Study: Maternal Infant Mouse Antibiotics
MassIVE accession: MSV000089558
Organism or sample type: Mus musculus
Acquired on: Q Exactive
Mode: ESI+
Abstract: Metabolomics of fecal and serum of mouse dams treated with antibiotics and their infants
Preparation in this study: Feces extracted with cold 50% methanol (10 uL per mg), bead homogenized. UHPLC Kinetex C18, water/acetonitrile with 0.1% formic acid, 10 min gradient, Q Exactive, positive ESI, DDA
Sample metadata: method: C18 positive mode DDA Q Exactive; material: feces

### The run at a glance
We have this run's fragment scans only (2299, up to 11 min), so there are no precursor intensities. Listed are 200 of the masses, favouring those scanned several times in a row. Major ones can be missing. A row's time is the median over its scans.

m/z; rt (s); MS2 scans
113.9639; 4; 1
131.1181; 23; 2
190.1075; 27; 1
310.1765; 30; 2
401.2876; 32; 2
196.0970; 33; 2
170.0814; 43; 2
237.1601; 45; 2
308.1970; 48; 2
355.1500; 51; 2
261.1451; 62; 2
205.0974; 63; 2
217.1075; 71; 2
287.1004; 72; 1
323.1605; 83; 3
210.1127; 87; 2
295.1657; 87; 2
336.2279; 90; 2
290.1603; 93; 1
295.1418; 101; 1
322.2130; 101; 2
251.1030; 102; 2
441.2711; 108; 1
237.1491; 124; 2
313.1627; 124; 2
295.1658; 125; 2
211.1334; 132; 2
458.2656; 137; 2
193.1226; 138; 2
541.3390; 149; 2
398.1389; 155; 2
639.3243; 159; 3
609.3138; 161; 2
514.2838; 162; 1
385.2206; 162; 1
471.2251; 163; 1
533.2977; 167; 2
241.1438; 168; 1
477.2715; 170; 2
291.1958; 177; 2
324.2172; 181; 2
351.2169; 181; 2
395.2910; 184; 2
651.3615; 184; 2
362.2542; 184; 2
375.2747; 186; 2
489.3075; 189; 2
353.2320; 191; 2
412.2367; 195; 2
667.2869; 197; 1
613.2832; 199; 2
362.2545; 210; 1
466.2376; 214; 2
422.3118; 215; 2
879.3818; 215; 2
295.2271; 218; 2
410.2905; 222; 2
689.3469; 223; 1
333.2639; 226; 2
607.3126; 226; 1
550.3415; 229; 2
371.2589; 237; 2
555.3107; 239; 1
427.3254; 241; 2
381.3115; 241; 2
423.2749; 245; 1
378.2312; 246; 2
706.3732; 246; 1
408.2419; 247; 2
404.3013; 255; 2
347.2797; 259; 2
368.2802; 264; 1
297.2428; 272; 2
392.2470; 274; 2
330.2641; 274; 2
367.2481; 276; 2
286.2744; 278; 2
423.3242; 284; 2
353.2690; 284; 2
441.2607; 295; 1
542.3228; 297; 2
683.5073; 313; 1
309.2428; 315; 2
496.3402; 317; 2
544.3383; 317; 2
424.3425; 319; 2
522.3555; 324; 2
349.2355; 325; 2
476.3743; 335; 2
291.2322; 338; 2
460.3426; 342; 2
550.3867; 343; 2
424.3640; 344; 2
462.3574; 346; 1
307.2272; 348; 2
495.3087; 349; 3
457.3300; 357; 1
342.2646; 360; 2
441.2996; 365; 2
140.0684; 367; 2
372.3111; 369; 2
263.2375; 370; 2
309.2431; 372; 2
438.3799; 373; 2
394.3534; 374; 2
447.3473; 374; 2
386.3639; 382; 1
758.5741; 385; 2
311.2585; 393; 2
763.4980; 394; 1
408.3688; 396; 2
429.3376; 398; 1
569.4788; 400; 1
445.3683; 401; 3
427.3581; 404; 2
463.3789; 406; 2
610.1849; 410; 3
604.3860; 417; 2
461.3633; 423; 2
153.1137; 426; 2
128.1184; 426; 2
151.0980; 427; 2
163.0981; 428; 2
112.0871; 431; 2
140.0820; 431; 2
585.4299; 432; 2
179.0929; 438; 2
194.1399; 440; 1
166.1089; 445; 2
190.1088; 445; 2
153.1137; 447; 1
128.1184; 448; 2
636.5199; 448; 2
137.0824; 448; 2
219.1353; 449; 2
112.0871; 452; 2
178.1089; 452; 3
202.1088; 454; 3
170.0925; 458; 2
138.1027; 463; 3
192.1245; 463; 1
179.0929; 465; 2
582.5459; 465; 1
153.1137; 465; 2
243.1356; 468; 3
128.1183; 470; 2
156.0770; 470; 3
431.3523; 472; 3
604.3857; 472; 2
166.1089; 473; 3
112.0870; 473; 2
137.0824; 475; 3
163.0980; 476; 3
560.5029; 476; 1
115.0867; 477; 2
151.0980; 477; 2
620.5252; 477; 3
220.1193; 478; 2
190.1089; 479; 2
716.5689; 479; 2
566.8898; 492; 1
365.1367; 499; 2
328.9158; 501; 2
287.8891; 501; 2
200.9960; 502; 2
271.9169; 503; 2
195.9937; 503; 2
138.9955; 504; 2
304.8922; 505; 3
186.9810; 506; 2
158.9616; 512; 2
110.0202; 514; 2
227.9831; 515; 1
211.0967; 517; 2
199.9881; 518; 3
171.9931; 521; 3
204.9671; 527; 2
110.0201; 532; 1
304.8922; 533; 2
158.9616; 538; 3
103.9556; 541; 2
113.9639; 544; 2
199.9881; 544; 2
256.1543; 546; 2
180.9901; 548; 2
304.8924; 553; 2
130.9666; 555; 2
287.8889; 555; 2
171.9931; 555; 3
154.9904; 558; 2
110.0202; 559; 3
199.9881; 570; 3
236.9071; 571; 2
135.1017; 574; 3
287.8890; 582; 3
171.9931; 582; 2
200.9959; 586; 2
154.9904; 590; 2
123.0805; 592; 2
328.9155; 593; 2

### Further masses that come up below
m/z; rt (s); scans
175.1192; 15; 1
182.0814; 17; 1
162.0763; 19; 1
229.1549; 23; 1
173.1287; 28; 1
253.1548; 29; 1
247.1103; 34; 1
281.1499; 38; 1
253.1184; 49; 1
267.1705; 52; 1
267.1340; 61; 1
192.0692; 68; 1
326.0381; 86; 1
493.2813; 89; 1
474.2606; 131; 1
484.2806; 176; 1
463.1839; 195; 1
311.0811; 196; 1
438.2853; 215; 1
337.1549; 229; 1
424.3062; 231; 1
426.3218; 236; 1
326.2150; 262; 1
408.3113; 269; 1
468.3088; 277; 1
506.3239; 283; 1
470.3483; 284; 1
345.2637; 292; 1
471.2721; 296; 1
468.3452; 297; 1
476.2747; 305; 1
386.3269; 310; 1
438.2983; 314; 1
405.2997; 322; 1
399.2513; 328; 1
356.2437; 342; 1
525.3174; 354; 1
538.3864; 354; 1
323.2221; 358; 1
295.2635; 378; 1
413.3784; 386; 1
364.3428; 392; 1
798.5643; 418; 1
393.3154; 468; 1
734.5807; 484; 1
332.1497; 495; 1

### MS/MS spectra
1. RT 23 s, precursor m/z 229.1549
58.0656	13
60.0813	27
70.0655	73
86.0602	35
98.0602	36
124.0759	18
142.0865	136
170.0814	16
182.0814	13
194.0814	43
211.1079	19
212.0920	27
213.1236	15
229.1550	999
[M]+ of C11H21N2O3, probably Tmap, CC(C(=O)N1CCCC1C(=O)[O-])[N+](C)(C)C.
Peaks:
- m/z 58.0656 C3H8N+
- m/z 60.0813 C3H10N+ protonated trimethylamine
- m/z 70.0655 C4H8N+ pyrrolinium (proline/pyrrolidine immonium)
- m/z 86.0602 C4H8NO+
- m/z 98.0602 C5H8NO+
- m/z 124.0759 C7H10NO+
- m/z 142.0865 C7H12NO2+ loss of C4H9NO
- m/z 170.0814 C8H12NO3+ loss of C3H9N
- m/z 213.1236 C10H17N2O3+ loss of CH4
- m/z 229.1550 C11H21N2O3+ precursor
Structure candidates for C11H20N2O3 [M]+, most likely first:
- Tmap, CC(C(=O)N1CCCC1C(=O)[O-])[N+](C)(C)C, p=0.77
- none of these, p=0.23

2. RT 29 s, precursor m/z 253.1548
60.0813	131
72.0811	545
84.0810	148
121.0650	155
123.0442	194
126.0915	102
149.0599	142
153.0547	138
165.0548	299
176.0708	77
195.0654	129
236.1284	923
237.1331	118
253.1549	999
[M+H]+ of C13H20N2O3, probably N-(4-aminobutyl)-3-(3,4-dihydroxyphenyl)propanimidic acid, NCCCCNC(=O)CCc1ccc(O)c(O)c1. Class: Phenols.
Peaks:
- m/z 60.0813 C3H10N+
- m/z 72.0811 C4H10N+ (*CCCCN)
- m/z 84.0810 C5H10N+
- m/z 121.0650 C8H9O+
- m/z 123.0442 C7H7O2+ (*Cc1ccc(O)c(O)c1)
- m/z 126.0915 C7H12NO+
- m/z 149.0599 C9H9O2+
- m/z 153.0547 C8H9O3+
- m/z 165.0548 C9H9O3+ (*C(=O)CCc1ccc(O)c(O)c1)
- m/z 176.0708 C10H10NO2+
- m/z 236.1284 C13H18NO3+ loss of NH3
- m/z 253.1549 C13H21N2O3+ precursor
Structure candidates for C13H20N2O3 [M+H]+, most likely first:
- N-(4-aminobutyl)-3-(3,4-dihydroxyphenyl)propanimidic acid, NCCCCNC(=O)CCc1ccc(O)c(O)c1, p=0.72
- none of these, p=0.28

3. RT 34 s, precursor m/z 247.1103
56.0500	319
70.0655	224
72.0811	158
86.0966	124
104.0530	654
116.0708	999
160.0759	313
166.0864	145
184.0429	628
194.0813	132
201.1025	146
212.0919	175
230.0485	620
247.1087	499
[M+H]+ of C10H18N2O3S; probably Methionylproline, CSCCC(N)C(=O)N1CCCC1C(=O)O or a near isomer.
Peaks:
- m/z 56.0500 C3H6N+
- m/z 70.0655 C4H8N+
- m/z 72.0811 C4H10N+
- m/z 86.0966 C5H12N+
- m/z 104.0530 C4H10NS+
- m/z 116.0708 C5H10NO2+
- m/z 160.0759 C10H10NO+
- m/z 166.0864 C9H12NO2+
- m/z 184.0429 C8H10NO2S+
- m/z 247.1087 C10H19N2O3S+ precursor

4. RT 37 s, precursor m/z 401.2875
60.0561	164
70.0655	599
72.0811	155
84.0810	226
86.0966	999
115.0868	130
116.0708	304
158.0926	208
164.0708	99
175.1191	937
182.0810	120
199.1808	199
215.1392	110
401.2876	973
[M+H]+ of C18H36N6O4. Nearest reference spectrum leucylisoleucylarginine, CCC(C)C(NC(=O)C(N)CC(C)C)C(=O)NC(CCCN=C(N)N)C(=O)O; the fit is partial, so an isomer is as likely. Ambiguous: leucylleucylarginine (CC(C)CC(N)C(=O)NC(CC(C)C)C(=O)NC(CCCN=C(N)N)C(=O)O) fits too.
Peaks:
- m/z 70.0655 C4H8N+
- m/z 72.0811 C4H10N+
- m/z 84.0810 C5H10N+
- m/z 86.0966 C5H12N+
- m/z 115.0868 C5H11N2O+
- m/z 116.0708 C5H10NO2+
- m/z 158.0926 C6H12N3O2+
- m/z 175.1191 C6H15N4O2+
- m/z 199.1808 C11H23N2O+
- m/z 401.2876 C18H37N6O4+ precursor

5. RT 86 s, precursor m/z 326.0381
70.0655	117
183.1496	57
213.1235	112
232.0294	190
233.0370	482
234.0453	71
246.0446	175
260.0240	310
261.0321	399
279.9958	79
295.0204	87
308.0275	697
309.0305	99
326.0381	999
[M+H]+ of C11H11N5O3S2, probably Urothion, CSc1c(C(O)CO)sc2nc3nc(N)[nH]c(=O)c3nc12. Class: Pteridines and derivatives.
Peaks:
- m/z 70.0655 C4H8N+
- m/z 232.0294 C9H6N5OS+ loss of C2H6O2S
- m/z 233.0370 C9H7N5OS+•
- m/z 234.0453 C9H8N5OS+ loss of C2H4O2S
- m/z 246.0446 C10H8N5OS+ loss of CH4O2S
- m/z 260.0240 C10H6N5O2S+
- m/z 261.0321 C10H7N5O2S+•
- m/z 279.9958 C9H6N5O2S2+ loss of C2H6O
- m/z 295.0204 C10H9N5O2S2+•
- m/z 308.0275 C11H10N5O2S2+ loss of H2O
- m/z 326.0381 C11H12N5O3S2+ precursor
Structure candidates for C11H11N5O3S2 [M+H]+, most likely first:
- Urothion, CSc1c(C(O)CO)sc2nc3nc(N)[nH]c(=O)c3nc12, p=0.76
- none of these, p=0.24

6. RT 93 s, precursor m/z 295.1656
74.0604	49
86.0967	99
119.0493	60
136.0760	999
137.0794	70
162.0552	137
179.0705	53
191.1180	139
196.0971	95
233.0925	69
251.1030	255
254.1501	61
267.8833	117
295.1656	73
[M+H]+ of C15H22N2O4; probably H-Tyr-Ile-OH, CCC(C)C(NC(=O)C(N)Cc1ccc(O)cc1)C(=O)O or a near isomer.
Peaks:
- m/z 74.0604 C3H8NO+
- m/z 86.0967 C5H12N+
- m/z 119.0493 C8H7O+
- m/z 136.0760 C8H10NO+
- m/z 162.0552 C9H8NO2+
- m/z 179.0705 C10H11O3+
- m/z 191.1180 C11H15N2O+
- m/z 196.0971 C10H14NO3+ loss of C5H9NO
- m/z 233.0925 C12H13N2O3+
- m/z 251.1030 C12H15N2O4+ loss of C3H8
- m/z 295.1656 C15H23N2O4+ precursor
Structure candidates for C15H22N2O4 [M+H]+, most likely first:
- H-Tyr-Ile-OH, CCC(C)C(NC(=O)C(N)Cc1ccc(O)cc1)C(=O)O, p=0.09
- H-Tyr-Leu-OH, CC(C)CC(NC(=O)C(N)Cc1ccc(O)cc1)C(=O)O, p=0.03
- none of these, p=0.88

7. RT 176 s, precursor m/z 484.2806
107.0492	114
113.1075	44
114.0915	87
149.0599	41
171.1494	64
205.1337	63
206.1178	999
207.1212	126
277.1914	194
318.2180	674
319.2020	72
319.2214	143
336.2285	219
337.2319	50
[M+H]+ of C27H37N3O5; best candidate, uncertain: CC(=O)NCCCCN(CCCNC(=O)CCc1ccc(O)cc1)C(=O)CCc1ccc(O)cc1.
Peaks:
- m/z 107.0492 C7H7O+
- m/z 113.1075 C6H13N2+
- m/z 114.0915 C6H12NO+
- m/z 149.0599 C9H9O2+
- m/z 171.1494 C9H19N2O+
- m/z 205.1337 C12H17N2O+
- m/z 206.1178 C12H16NO2+
- m/z 277.1914 C16H25N2O2+
- m/z 318.2180 C18H28N3O2+
- m/z 319.2020 C18H27N2O3+
- m/z 336.2285 C18H30N3O3+
Structure candidates for C27H37N3O5 [M+H]+, most likely first:
- CC(=O)NCCCCN(CCCNC(=O)CCc1ccc(O)cc1)C(=O)CCc1ccc(O)cc1, p=0.66
- none of these, p=0.34

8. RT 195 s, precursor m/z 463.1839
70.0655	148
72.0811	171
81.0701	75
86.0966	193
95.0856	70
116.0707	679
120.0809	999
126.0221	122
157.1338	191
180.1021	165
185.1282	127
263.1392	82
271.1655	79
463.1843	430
[M+Na]+ of C24H28N2O6, probably Diferuloyl putrescine, COc1cc(C=CC(=O)NCCCCNC(=O)C=Cc2ccc(O)c(OC)c2)ccc1O. Class: Cinnamic acids and derivatives. Another ion of the same compound would help confirm this.
Peaks:
- m/z 70.0655 C4H8N+
- m/z 72.0811 C4H10N+
- m/z 81.0701 C6H9+
- m/z 86.0966 C5H12N+
- m/z 95.0856 C7H11+
- m/z 116.0707 C5H10NO2+
- m/z 120.0809 C8H10N+
- m/z 157.1338 C8H17N2O+
- m/z 180.1021 C10H14NO2+
- m/z 185.1282 C9H17N2O2+
- m/z 263.1392 C14H19N2O3+ (*NCCCCNC(=O)C=Cc1ccc(O)c(OC)c1)
- m/z 271.1655 C13H23N2O4+
- m/z 463.1843 C24H28N2NaO6+ precursor

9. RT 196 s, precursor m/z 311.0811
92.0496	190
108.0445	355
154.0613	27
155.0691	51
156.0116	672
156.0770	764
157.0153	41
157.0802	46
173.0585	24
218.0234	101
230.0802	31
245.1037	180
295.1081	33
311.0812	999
Level 2: Sulfadimethoxine | C12H14N4O4S | [M+H]+ | c1(NS(=O)(=O)c2ccc(N)cc2)cc(OC)nc(OC)n1 Alternative with the same formula: Sulfadoxine (COc1ncnc(NS(=O)(=O)c2ccc(N)cc2)c1OC).
Peaks:
- m/z 92.0496 C6H6N+
- m/z 108.0445 C6H6NO+
- m/z 154.0613 C6H8N3O2+
- m/z 156.0116 C6H6NO2S+
- m/z 156.0770 C6H10N3O2+
- m/z 218.0234 C6H8N3O4S+ loss of C6H7N
- m/z 245.1037 C12H13N4O2+ loss of H2O2S
- m/z 311.0812 C12H15N4O4S+ precursor

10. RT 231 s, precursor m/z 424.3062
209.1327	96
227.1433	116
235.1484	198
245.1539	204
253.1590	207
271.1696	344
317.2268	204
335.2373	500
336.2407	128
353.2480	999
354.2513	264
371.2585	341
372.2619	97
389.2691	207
[M+NH4]+ of C24H38O5; best candidate, uncertain: 7-Ketodeoxycholic acid, CC(CCC(=O)O)C1CCC2C3C(=O)CC4CC(O)CCC4(C)C3CC(O)C12C.
Peaks:
- m/z 209.1327 C16H17+
- m/z 227.1433 C16H19O+
- m/z 335.2373 C24H31O+
- m/z 353.2480 C24H33O2+
- m/z 371.2585 C24H35O3+ loss of 2 H2O + NH3
- m/z 389.2691 C24H37O4+ loss of H2O + NH3
Structure candidates for C24H38O5 [M+NH4]+, most likely first:
- 7-Ketodeoxycholic acid, CC(CCC(=O)O)C1CCC2C3C(=O)CC4CC(O)CCC4(C)C3CC(O)C12C, p=0.67
- none of these, p=0.33

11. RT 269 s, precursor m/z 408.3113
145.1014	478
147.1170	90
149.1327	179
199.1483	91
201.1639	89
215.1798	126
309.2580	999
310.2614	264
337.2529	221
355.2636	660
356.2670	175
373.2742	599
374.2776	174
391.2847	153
C24H38O4, [M+NH4]+: 12-Ketolithocholic acid or an isomer (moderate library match). CC(CCC(=O)O)C1CCC2C3CCC4CC(O)CCC4(C)C3CC(=O)C12C.
Peaks:
- m/z 145.1014 C11H13+
- m/z 147.1170 C11H15+
- m/z 149.1327 C11H17+
- m/z 199.1483 C15H19+
- m/z 201.1639 C15H21+
- m/z 215.1798 C16H23+
- m/z 309.2580 C23H33+
- m/z 337.2529 C24H33O+
- m/z 355.2636 C24H35O2+ loss of 2 H2O + NH3
- m/z 373.2742 C24H37O3+ loss of H2O + NH3
- m/z 391.2847 C24H39O4+ loss of NH3

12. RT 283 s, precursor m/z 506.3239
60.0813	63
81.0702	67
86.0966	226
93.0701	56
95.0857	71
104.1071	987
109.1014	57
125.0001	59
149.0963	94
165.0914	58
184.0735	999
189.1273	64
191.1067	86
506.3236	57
Lipid: LPC 17:2 (C25H48NO7P, [M+H]+). Double-bond position and branching are not determined.
Peaks:
- m/z 60.0813 C3H10N+
- m/z 81.0702 C6H9+
- m/z 86.0966 C5H12N+
- m/z 93.0701 C7H9+
- m/z 95.0857 C7H11+
- m/z 104.1071 C5H14NO+
- m/z 109.1014 C8H13+
- m/z 125.0001 C2H6O4P+
- m/z 149.0963 C10H13O+
- m/z 165.0914 C10H13O2+
- m/z 184.0735 C5H15NO4P+
- m/z 189.1273 C13H17O+
- m/z 191.1067 C12H15O2+
- m/z 506.3236 C25H49NO7P+ precursor

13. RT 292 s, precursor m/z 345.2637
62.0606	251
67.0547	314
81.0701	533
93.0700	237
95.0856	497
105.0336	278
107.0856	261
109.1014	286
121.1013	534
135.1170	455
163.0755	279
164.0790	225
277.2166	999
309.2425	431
Tentatively the lipid FA 18:1;O3 methyl ester (C19H36O5, [M+H]+).
Peaks:
- m/z 67.0547 C5H7+
- m/z 81.0701 C6H9+
- m/z 93.0700 C7H9+
- m/z 95.0856 C7H11+
- m/z 105.0336 C7H5O+
- m/z 107.0856 C8H11+
- m/z 109.1014 C8H13+
- m/z 135.1170 C10H15+
- m/z 163.0755 C10H11O2+
- m/z 277.2166 C18H29O2+
- m/z 309.2425 C19H33O3+ loss of 2 H2O

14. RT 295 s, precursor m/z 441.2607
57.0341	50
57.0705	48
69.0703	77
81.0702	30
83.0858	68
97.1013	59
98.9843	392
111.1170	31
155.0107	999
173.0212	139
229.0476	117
Tentatively the lipid LPG O-14:1 (C20H41O8P, [M+H]+).
Peaks:
- m/z 57.0341 C3H5O+
- m/z 57.0705 C4H9+
- m/z 69.0703 C5H9+
- m/z 83.0858 C6H11+
- m/z 97.1013 C7H13+
- m/z 98.9843 H4O4P+
- m/z 155.0107 C3H8O5P+
- m/z 173.0212 C3H10O6P+
- m/z 229.0476 C6H14O7P+

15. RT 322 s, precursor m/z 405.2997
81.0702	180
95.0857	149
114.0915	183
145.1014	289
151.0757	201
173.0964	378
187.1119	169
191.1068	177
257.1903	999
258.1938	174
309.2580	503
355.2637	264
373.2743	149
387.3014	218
[M+H]+ of C25H40O4; a weak lead is methyl (3alpha)-3-hydroxy-12-oxocholan-24-oate, COC(=O)CCC(C)C1CCC2C3CCC4CC(O)CCC4(C)C3CC(=O)C12C or something close to it.
Peaks:
- m/z 81.0702 C6H9+
- m/z 95.0857 C7H11+
- m/z 145.1014 C11H13+
- m/z 151.0757 C9H11O2+
- m/z 173.0964 C12H13O+
- m/z 187.1119 C13H15O+
- m/z 191.1068 C12H15O2+
- m/z 257.1903 C18H25O+
- m/z 309.2580 C23H33+
- m/z 355.2637 C24H35O2+
- m/z 373.2743 C24H37O3+ loss of CH4O

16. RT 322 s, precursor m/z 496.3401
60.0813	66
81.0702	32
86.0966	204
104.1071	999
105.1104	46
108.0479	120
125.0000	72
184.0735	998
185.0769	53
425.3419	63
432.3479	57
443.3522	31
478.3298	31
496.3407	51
lysophosphatidylcholine; LPC 16:0; C24H50NO7P; [M+H]+. Branching and the place of the chain on the backbone are not determined.
Peaks:
- m/z 60.0813 C3H10N+
- m/z 86.0966 C5H12N+
- m/z 104.1071 C5H14NO+
- m/z 125.0000 C2H6O4P+
- m/z 184.0735 C5H15NO4P+
- m/z 496.3407 C24H51NO7P+ precursor

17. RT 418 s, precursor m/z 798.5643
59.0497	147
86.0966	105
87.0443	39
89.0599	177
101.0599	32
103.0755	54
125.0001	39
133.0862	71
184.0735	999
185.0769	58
[M+H]+ of PC 36:4;O, C44H80NO9P.
Peaks:
- m/z 59.0497 C3H7O+
- m/z 86.0966 C5H12N+
- m/z 103.0755 C5H11O2+
- m/z 184.0735 C5H15NO4P+

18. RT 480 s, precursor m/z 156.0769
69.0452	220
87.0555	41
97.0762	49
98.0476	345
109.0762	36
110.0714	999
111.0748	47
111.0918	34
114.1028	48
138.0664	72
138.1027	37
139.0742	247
[M+H]+ of C6H9N3O2, probably histidine, NC(Cc1c[nH]cn1)C(=O)O.
Peaks:
- m/z 69.0452 C3H5N2+ loss of C3H5NO2
- m/z 87.0555 C3H7N2O+ loss of C3H3NO
- m/z 97.0762 C5H9N2+ loss of CHNO2
- m/z 110.0714 C5H8N3+ histidine immonium
- m/z 138.0664 C6H8N3O+ loss of H2O
- m/z 139.0742 C6H9N3O+•
Structure candidates for C6H9N3O2 [M+H]+, most likely first:
- histidine, NC(Cc1c[nH]cn1)C(=O)O, p=0.78
- none of these, p=0.22

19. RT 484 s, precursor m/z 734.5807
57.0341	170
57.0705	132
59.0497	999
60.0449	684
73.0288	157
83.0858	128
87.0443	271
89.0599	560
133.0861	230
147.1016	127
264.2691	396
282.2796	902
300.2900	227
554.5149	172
Probably HexCer 34:0;O4, C40H79NO10, as [M+H]+.
Peaks:
- m/z 57.0341 C3H5O+
- m/z 57.0705 C4H9+
- m/z 59.0497 C3H7O+
- m/z 60.0449 C2H6NO+
- m/z 73.0288 C3H5O2+
- m/z 83.0858 C6H11+
- m/z 87.0443 C4H7O2+
- m/z 147.1016 C7H15O3+
- m/z 264.2691 C18H34N+
- m/z 282.2796 C18H36NO+
- m/z 300.2900 C18H38NO2+
- m/z 554.5149 C34H68NO4+

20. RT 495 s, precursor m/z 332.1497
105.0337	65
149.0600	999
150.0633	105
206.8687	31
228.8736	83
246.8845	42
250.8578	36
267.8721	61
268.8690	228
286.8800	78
[M+NH4]+ of C18H18O5; a weak lead is Diethylene glycol dibenzoate, O=C(OCCOCCOC(=O)c1ccccc1)c1ccccc1 or something close to it. Another ion of the same compound would help confirm this.
Peaks:
- m/z 105.0337 C7H5O+
- m/z 149.0600 C9H9O2+

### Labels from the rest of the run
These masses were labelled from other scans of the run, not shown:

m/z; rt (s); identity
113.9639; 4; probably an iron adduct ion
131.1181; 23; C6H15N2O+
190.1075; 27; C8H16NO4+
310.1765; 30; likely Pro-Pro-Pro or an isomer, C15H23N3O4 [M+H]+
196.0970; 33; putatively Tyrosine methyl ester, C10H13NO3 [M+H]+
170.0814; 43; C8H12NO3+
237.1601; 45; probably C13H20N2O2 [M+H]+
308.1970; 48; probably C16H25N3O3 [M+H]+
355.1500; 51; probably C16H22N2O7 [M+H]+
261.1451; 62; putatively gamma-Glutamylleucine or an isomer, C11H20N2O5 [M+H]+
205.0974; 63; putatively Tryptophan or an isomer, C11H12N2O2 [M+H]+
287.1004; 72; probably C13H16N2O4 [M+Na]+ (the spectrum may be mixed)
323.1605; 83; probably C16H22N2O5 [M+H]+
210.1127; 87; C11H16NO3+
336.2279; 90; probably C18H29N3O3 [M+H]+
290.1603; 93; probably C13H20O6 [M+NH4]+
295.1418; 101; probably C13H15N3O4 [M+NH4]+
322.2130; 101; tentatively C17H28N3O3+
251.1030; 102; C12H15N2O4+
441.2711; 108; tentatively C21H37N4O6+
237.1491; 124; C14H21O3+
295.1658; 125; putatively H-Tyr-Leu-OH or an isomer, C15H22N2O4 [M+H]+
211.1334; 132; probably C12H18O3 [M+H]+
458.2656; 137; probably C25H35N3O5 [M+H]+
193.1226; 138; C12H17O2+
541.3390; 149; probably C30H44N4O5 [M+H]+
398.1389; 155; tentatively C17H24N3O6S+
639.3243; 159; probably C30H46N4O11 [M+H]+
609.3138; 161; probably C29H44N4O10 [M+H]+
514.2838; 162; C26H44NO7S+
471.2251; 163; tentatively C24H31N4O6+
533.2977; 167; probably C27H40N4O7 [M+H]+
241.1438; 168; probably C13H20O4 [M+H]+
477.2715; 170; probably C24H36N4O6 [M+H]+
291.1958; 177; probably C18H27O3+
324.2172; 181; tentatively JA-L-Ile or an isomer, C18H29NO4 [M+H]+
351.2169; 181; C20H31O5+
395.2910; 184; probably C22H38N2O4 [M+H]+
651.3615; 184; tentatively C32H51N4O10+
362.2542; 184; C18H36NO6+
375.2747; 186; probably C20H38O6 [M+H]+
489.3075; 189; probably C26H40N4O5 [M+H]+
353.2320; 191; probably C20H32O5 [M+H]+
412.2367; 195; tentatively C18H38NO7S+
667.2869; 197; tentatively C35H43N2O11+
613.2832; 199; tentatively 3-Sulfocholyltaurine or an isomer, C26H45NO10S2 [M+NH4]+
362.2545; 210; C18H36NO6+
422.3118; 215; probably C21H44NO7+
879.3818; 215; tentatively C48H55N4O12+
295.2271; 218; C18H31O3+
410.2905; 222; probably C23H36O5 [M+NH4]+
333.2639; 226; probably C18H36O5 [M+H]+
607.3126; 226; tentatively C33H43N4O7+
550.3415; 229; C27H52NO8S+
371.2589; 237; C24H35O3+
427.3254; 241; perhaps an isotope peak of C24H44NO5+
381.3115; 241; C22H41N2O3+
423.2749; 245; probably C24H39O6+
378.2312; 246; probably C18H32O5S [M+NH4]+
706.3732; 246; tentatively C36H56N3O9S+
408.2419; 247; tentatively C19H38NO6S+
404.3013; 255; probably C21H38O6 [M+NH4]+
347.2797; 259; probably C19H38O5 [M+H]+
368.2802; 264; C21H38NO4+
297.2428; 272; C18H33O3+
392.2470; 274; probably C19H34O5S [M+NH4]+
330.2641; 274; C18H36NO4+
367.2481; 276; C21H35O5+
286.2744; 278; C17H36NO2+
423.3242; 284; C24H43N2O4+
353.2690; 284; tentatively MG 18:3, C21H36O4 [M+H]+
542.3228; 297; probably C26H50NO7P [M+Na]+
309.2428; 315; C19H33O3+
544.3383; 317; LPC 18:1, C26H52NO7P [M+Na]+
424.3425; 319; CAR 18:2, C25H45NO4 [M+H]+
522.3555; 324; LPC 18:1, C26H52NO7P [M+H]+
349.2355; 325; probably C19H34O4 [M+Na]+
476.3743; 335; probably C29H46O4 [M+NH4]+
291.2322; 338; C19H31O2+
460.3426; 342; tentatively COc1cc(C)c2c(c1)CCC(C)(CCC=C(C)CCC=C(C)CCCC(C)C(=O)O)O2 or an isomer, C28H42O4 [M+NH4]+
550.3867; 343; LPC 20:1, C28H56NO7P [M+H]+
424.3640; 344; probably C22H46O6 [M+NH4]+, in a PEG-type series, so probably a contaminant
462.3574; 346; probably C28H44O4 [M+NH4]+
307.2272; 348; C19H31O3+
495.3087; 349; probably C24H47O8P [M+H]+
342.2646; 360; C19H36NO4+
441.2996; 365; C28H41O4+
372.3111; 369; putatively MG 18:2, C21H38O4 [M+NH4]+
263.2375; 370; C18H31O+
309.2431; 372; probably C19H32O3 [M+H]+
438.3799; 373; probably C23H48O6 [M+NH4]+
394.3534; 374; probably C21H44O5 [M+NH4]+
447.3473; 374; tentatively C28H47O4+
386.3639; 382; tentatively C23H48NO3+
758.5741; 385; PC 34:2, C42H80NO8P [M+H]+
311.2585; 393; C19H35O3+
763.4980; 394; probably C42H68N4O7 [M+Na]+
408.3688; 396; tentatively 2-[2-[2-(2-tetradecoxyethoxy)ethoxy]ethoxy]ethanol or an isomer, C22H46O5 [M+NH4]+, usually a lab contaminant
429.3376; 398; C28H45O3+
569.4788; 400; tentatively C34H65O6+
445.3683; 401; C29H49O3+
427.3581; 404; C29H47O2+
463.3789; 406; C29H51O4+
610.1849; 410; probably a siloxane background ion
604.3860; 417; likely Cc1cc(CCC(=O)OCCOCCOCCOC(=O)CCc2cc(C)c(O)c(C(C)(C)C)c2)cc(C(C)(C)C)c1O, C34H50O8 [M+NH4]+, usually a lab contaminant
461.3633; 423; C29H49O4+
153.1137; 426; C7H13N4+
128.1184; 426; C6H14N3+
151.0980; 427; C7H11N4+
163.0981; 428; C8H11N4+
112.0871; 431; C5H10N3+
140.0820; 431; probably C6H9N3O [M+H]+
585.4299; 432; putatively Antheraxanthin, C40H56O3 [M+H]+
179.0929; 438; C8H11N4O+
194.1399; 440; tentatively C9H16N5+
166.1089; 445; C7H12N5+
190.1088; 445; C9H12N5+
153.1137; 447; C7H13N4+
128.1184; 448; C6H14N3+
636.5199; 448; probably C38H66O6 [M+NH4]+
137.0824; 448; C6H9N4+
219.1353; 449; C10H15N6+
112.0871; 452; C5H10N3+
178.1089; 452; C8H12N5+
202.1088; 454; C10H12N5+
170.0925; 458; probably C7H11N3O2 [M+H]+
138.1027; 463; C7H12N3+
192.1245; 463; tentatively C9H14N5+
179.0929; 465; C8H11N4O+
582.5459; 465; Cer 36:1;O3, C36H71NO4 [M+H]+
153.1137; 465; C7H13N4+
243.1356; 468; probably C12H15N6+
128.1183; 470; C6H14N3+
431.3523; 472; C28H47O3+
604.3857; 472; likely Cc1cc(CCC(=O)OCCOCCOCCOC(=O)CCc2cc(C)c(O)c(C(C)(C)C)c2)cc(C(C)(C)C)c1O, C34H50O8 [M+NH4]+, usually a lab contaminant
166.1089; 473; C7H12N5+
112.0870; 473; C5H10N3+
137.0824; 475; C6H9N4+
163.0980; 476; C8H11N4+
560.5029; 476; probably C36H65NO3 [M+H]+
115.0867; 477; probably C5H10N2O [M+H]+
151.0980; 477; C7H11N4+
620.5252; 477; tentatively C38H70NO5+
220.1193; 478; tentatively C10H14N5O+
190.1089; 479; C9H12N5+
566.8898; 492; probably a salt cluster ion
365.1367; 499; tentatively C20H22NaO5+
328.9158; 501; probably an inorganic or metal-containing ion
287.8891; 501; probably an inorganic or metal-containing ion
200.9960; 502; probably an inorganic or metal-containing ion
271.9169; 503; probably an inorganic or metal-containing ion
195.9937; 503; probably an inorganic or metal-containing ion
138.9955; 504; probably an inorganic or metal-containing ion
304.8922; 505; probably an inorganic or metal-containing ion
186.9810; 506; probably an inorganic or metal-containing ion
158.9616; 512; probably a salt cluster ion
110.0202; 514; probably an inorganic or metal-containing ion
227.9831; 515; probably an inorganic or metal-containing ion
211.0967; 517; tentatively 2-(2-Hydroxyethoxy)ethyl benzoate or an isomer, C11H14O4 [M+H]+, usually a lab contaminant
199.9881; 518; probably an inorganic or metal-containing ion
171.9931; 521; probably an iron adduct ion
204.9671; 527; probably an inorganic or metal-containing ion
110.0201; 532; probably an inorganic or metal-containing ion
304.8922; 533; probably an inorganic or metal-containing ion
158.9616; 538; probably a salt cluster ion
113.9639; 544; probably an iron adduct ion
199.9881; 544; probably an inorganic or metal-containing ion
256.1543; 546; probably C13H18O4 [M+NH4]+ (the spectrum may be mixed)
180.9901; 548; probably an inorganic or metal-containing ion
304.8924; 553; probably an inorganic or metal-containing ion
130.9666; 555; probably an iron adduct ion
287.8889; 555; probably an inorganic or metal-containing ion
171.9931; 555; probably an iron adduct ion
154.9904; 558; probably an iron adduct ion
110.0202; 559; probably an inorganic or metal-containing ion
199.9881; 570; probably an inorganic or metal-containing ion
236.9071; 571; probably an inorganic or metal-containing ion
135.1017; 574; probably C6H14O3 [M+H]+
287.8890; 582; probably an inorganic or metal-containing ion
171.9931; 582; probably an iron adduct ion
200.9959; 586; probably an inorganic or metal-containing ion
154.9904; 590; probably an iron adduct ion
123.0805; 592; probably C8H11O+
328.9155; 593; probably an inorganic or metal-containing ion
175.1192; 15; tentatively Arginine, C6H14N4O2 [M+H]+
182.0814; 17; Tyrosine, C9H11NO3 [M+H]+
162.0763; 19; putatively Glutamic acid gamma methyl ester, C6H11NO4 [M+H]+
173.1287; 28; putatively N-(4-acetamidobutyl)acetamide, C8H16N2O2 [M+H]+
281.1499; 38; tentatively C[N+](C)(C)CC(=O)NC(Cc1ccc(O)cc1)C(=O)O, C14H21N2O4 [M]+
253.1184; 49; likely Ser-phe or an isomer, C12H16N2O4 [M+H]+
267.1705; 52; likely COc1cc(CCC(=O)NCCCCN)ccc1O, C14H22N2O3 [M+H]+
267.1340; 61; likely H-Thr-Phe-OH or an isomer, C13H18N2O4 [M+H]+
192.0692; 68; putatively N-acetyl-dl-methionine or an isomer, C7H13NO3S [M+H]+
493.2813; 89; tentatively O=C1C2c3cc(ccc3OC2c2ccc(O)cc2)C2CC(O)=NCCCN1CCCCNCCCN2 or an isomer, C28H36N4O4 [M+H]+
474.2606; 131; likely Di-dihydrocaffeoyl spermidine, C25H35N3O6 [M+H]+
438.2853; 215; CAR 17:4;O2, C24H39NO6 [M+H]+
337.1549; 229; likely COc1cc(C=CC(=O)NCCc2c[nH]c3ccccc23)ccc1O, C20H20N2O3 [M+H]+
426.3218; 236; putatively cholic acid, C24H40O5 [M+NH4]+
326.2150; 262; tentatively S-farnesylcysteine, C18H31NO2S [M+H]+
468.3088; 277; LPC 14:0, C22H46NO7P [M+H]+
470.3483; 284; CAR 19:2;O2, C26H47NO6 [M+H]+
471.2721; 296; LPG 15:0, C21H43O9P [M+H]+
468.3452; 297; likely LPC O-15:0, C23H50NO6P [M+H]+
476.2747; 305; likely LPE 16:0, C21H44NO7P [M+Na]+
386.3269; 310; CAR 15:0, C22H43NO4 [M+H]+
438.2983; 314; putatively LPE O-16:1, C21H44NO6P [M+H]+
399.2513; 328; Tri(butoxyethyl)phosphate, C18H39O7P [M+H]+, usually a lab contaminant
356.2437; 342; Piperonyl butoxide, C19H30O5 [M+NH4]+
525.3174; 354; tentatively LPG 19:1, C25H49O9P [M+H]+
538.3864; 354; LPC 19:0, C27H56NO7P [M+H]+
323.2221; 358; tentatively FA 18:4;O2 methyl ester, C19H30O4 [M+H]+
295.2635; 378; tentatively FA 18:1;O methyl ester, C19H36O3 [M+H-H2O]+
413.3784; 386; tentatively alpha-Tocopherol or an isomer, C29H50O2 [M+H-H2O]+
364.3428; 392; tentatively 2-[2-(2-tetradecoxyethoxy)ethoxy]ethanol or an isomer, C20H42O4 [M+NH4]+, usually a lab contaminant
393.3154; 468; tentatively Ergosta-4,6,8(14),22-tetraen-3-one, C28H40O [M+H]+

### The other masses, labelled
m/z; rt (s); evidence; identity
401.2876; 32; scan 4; tentatively leucylisoleucylarginine or an isomer, C18H36N6O4 [M+H]+
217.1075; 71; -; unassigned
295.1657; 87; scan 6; likely H-Tyr-Ile-OH or an isomer, C15H22N2O4 [M+H]+
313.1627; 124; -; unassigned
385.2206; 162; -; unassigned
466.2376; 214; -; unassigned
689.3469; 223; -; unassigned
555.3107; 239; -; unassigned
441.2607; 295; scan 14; tentatively LPG O-14:1, C20H41O8P [M+H]+
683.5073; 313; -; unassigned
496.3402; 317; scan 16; LPC 16:0, C24H50NO7P [M+H]+
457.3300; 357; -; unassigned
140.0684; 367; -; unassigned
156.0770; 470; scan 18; likely histidine, C6H9N3O2 [M+H]+
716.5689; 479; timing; probably [M+H-H2O]+ of the molecule that gives 734.5807 (likely HexCer 34:0;O4)
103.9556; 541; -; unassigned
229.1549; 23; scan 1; likely Tmap, C11H21N2O3 [M]+
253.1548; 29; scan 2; likely N-(4-aminobutyl)-3-(3,4-dihydroxyphenyl)propanimidic acid, C13H20N2O3 [M+H]+
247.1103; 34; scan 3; likely Methionylproline or an isomer, C10H18N2O3S [M+H]+
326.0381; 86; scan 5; likely Urothion, C11H11N5O3S2 [M+H]+
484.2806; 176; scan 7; tentatively CC(=O)NCCCCN(CCCNC(=O)CCc1ccc(O)cc1)C(=O)CCc1ccc(O)cc1, C27H37N3O5 [M+H]+
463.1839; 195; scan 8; likely Diferuloyl putrescine, C24H28N2O6 [M+Na]+
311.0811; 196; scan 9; putatively Sulfadimethoxine or an isomer, C12H14N4O4S [M+H]+, often an added standard
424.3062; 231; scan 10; tentatively 7-Ketodeoxycholic acid, C24H38O5 [M+NH4]+
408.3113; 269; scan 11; tentatively 12-Ketolithocholic acid or an isomer, C24H38O4 [M+NH4]+
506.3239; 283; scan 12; LPC 17:2, C25H48NO7P [M+H]+
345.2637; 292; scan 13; tentatively FA 18:1;O3 methyl ester, C19H36O5 [M+H]+
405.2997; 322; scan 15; tentatively methyl (3alpha)-3-hydroxy-12-oxocholan-24-oate or an isomer, C25H40O4 [M+H]+
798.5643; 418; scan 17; PC 36:4;O, C44H80NO9P [M+H]+
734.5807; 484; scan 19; likely HexCer 34:0;O4, C40H79NO10 [M+H]+
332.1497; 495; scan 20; tentatively Diethylene glycol dibenzoate or an isomer, C18H18O5 [M+NH4]+, usually a lab contaminant

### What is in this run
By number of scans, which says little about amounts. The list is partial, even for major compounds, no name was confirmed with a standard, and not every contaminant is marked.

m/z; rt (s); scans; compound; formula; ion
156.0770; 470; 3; likely histidine; C6H9N3O2; [M+H]+
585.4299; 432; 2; putatively Antheraxanthin; C40H56O3; [M+H]+
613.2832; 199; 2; tentatively 3-Sulfocholyltaurine or an isomer; C26H45NO10S2; [M+NH4]+
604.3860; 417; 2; likely Cc1cc(CCC(=O)OCCOCCOCCOC(=O)CCc2cc(C)c(O)c(C(C)(C)C)c2)cc(C(C)(C)C)c1O, usually a lab contaminant; C34H50O8; [M+NH4]+
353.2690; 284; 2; tentatively MG 18:3; C21H36O4; [M+H]+
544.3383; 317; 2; LPC 18:1; C26H52NO7P; [M+Na]+
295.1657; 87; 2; likely H-Tyr-Ile-OH or an isomer; C15H22N2O4; [M+H]+
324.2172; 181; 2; tentatively JA-L-Ile or an isomer; C18H29NO4; [M+H]+
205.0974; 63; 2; putatively Tryptophan or an isomer; C11H12N2O2; [M+H]+
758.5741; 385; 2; PC 34:2; C42H80NO8P; [M+H]+
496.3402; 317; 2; LPC 16:0; C24H50NO7P; [M+H]+
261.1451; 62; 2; putatively gamma-Glutamylleucine or an isomer; C11H20N2O5; [M+H]+
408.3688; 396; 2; tentatively 2-[2-[2-(2-tetradecoxyethoxy)ethoxy]ethoxy]ethanol or an isomer, usually a lab contaminant; C22H46O5; [M+NH4]+
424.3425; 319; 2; CAR 18:2; C25H45NO4; [M+H]+
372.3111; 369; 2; putatively MG 18:2; C21H38O4; [M+NH4]+
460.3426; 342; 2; tentatively COc1cc(C)c2c(c1)CCC(C)(CCC=C(C)CCC=C(C)CCCC(C)C(=O)O)O2 or an isomer; C28H42O4; [M+NH4]+
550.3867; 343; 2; LPC 20:1; C28H56NO7P; [M+H]+
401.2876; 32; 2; tentatively leucylisoleucylarginine or an isomer; C18H36N6O4; [M+H]+
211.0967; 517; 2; tentatively 2-(2-Hydroxyethoxy)ethyl benzoate or an isomer, usually a lab contaminant; C11H14O4; [M+H]+
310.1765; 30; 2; likely Pro-Pro-Pro or an isomer; C15H23N3O4; [M+H]+
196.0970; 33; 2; putatively Tyrosine methyl ester; C10H13NO3; [M+H]+
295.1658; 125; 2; putatively H-Tyr-Leu-OH or an isomer; C15H22N2O4; [M+H]+
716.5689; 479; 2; likely HexCer 34:0;O4; C40H79NO10; probably [M+H-H2O]+
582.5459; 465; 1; Cer 36:1;O3; C36H71NO4; [M+H]+
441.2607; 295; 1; tentatively LPG O-14:1; C20H41O8P; [M+H]+
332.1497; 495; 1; tentatively Diethylene glycol dibenzoate or an isomer, usually a lab contaminant; C18H18O5; [M+NH4]+
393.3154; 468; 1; tentatively Ergosta-4,6,8(14),22-tetraen-3-one; C28H40O; [M+H]+
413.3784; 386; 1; tentatively alpha-Tocopherol or an isomer; C29H50O2; [M+H-H2O]+
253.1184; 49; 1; likely Ser-phe or an isomer; C12H16N2O4; [M+H]+
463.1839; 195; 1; likely Diferuloyl putrescine; C24H28N2O6; [M+Na]+
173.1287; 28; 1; putatively N-(4-acetamidobutyl)acetamide; C8H16N2O2; [M+H]+
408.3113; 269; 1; tentatively 12-Ketolithocholic acid or an isomer; C24H38O4; [M+NH4]+
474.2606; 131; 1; likely Di-dihydrocaffeoyl spermidine; C25H35N3O6; [M+H]+
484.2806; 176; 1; tentatively CC(=O)NCCCCN(CCCNC(=O)CCc1ccc(O)cc1)C(=O)CCc1ccc(O)cc1; C27H37N3O5; [M+H]+
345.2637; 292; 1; tentatively FA 18:1;O3 methyl ester; C19H36O5; [M+H]+
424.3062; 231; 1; tentatively 7-Ketodeoxycholic acid; C24H38O5; [M+NH4]+
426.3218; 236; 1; putatively cholic acid; C24H40O5; [M+NH4]+
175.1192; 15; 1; tentatively Arginine; C6H14N4O2; [M+H]+
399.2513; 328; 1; Tri(butoxyethyl)phosphate, usually a lab contaminant; C18H39O7P; [M+H]+
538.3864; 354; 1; LPC 19:0; C27H56NO7P; [M+H]+
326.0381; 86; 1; likely Urothion; C11H11N5O3S2; [M+H]+
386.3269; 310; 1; CAR 15:0; C22H43NO4; [M+H]+
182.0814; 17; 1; Tyrosine; C9H11NO3; [M+H]+
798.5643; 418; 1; PC 36:4;O; C44H80NO9P; [M+H]+
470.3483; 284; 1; CAR 19:2;O2; C26H47NO6; [M+H]+
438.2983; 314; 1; putatively LPE O-16:1; C21H44NO6P; [M+H]+
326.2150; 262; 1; tentatively S-farnesylcysteine; C18H31NO2S; [M+H]+
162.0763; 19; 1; putatively Glutamic acid gamma methyl ester; C6H11NO4; [M+H]+
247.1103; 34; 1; likely Methionylproline or an isomer; C10H18N2O3S; [M+H]+
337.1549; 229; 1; likely COc1cc(C=CC(=O)NCCc2c[nH]c3ccccc23)ccc1O; C20H20N2O3; [M+H]+
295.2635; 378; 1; tentatively FA 18:1;O methyl ester; C19H36O3; [M+H-H2O]+
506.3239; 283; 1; LPC 17:2; C25H48NO7P; [M+H]+
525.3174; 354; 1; tentatively LPG 19:1; C25H49O9P; [M+H]+
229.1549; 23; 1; likely Tmap; C11H21N2O3; [M]+
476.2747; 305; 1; likely LPE 16:0; C21H44NO7P; [M+Na]+
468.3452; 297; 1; likely LPC O-15:0; C23H50NO6P; [M+H]+
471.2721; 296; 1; LPG 15:0; C21H43O9P; [M+H]+
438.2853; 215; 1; CAR 17:4;O2; C24H39NO6; [M+H]+
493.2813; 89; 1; tentatively O=C1C2c3cc(ccc3OC2c2ccc(O)cc2)C2CC(O)=NCCCN1CCCCNCCCN2 or an isomer; C28H36N4O4; [M+H]+
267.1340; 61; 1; likely H-Thr-Phe-OH or an isomer; C13H18N2O4; [M+H]+
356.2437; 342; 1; Piperonyl butoxide; C19H30O5; [M+NH4]+
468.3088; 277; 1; LPC 14:0; C22H46NO7P; [M+H]+
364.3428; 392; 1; tentatively 2-[2-(2-tetradecoxyethoxy)ethoxy]ethanol or an isomer, usually a lab contaminant; C20H42O4; [M+NH4]+
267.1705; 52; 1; likely COc1cc(CCC(=O)NCCCCN)ccc1O; C14H22N2O3; [M+H]+
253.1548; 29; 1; likely N-(4-aminobutyl)-3-(3,4-dihydroxyphenyl)propanimidic acid; C13H20N2O3; [M+H]+
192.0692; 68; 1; putatively N-acetyl-dl-methionine or an isomer; C7H13NO3S; [M+H]+
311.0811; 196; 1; putatively Sulfadimethoxine or an isomer, often an added standard; C12H14N4O4S; [M+H]+
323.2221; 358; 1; tentatively FA 18:4;O2 methyl ester; C19H30O4; [M+H]+
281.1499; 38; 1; tentatively C[N+](C)(C)CC(=O)NC(Cc1ccc(O)cc1)C(=O)O; C14H21N2O4; [M]+
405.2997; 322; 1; tentatively methyl (3alpha)-3-hydroxy-12-oxocholan-24-oate or an isomer; C25H40O4; [M+H]+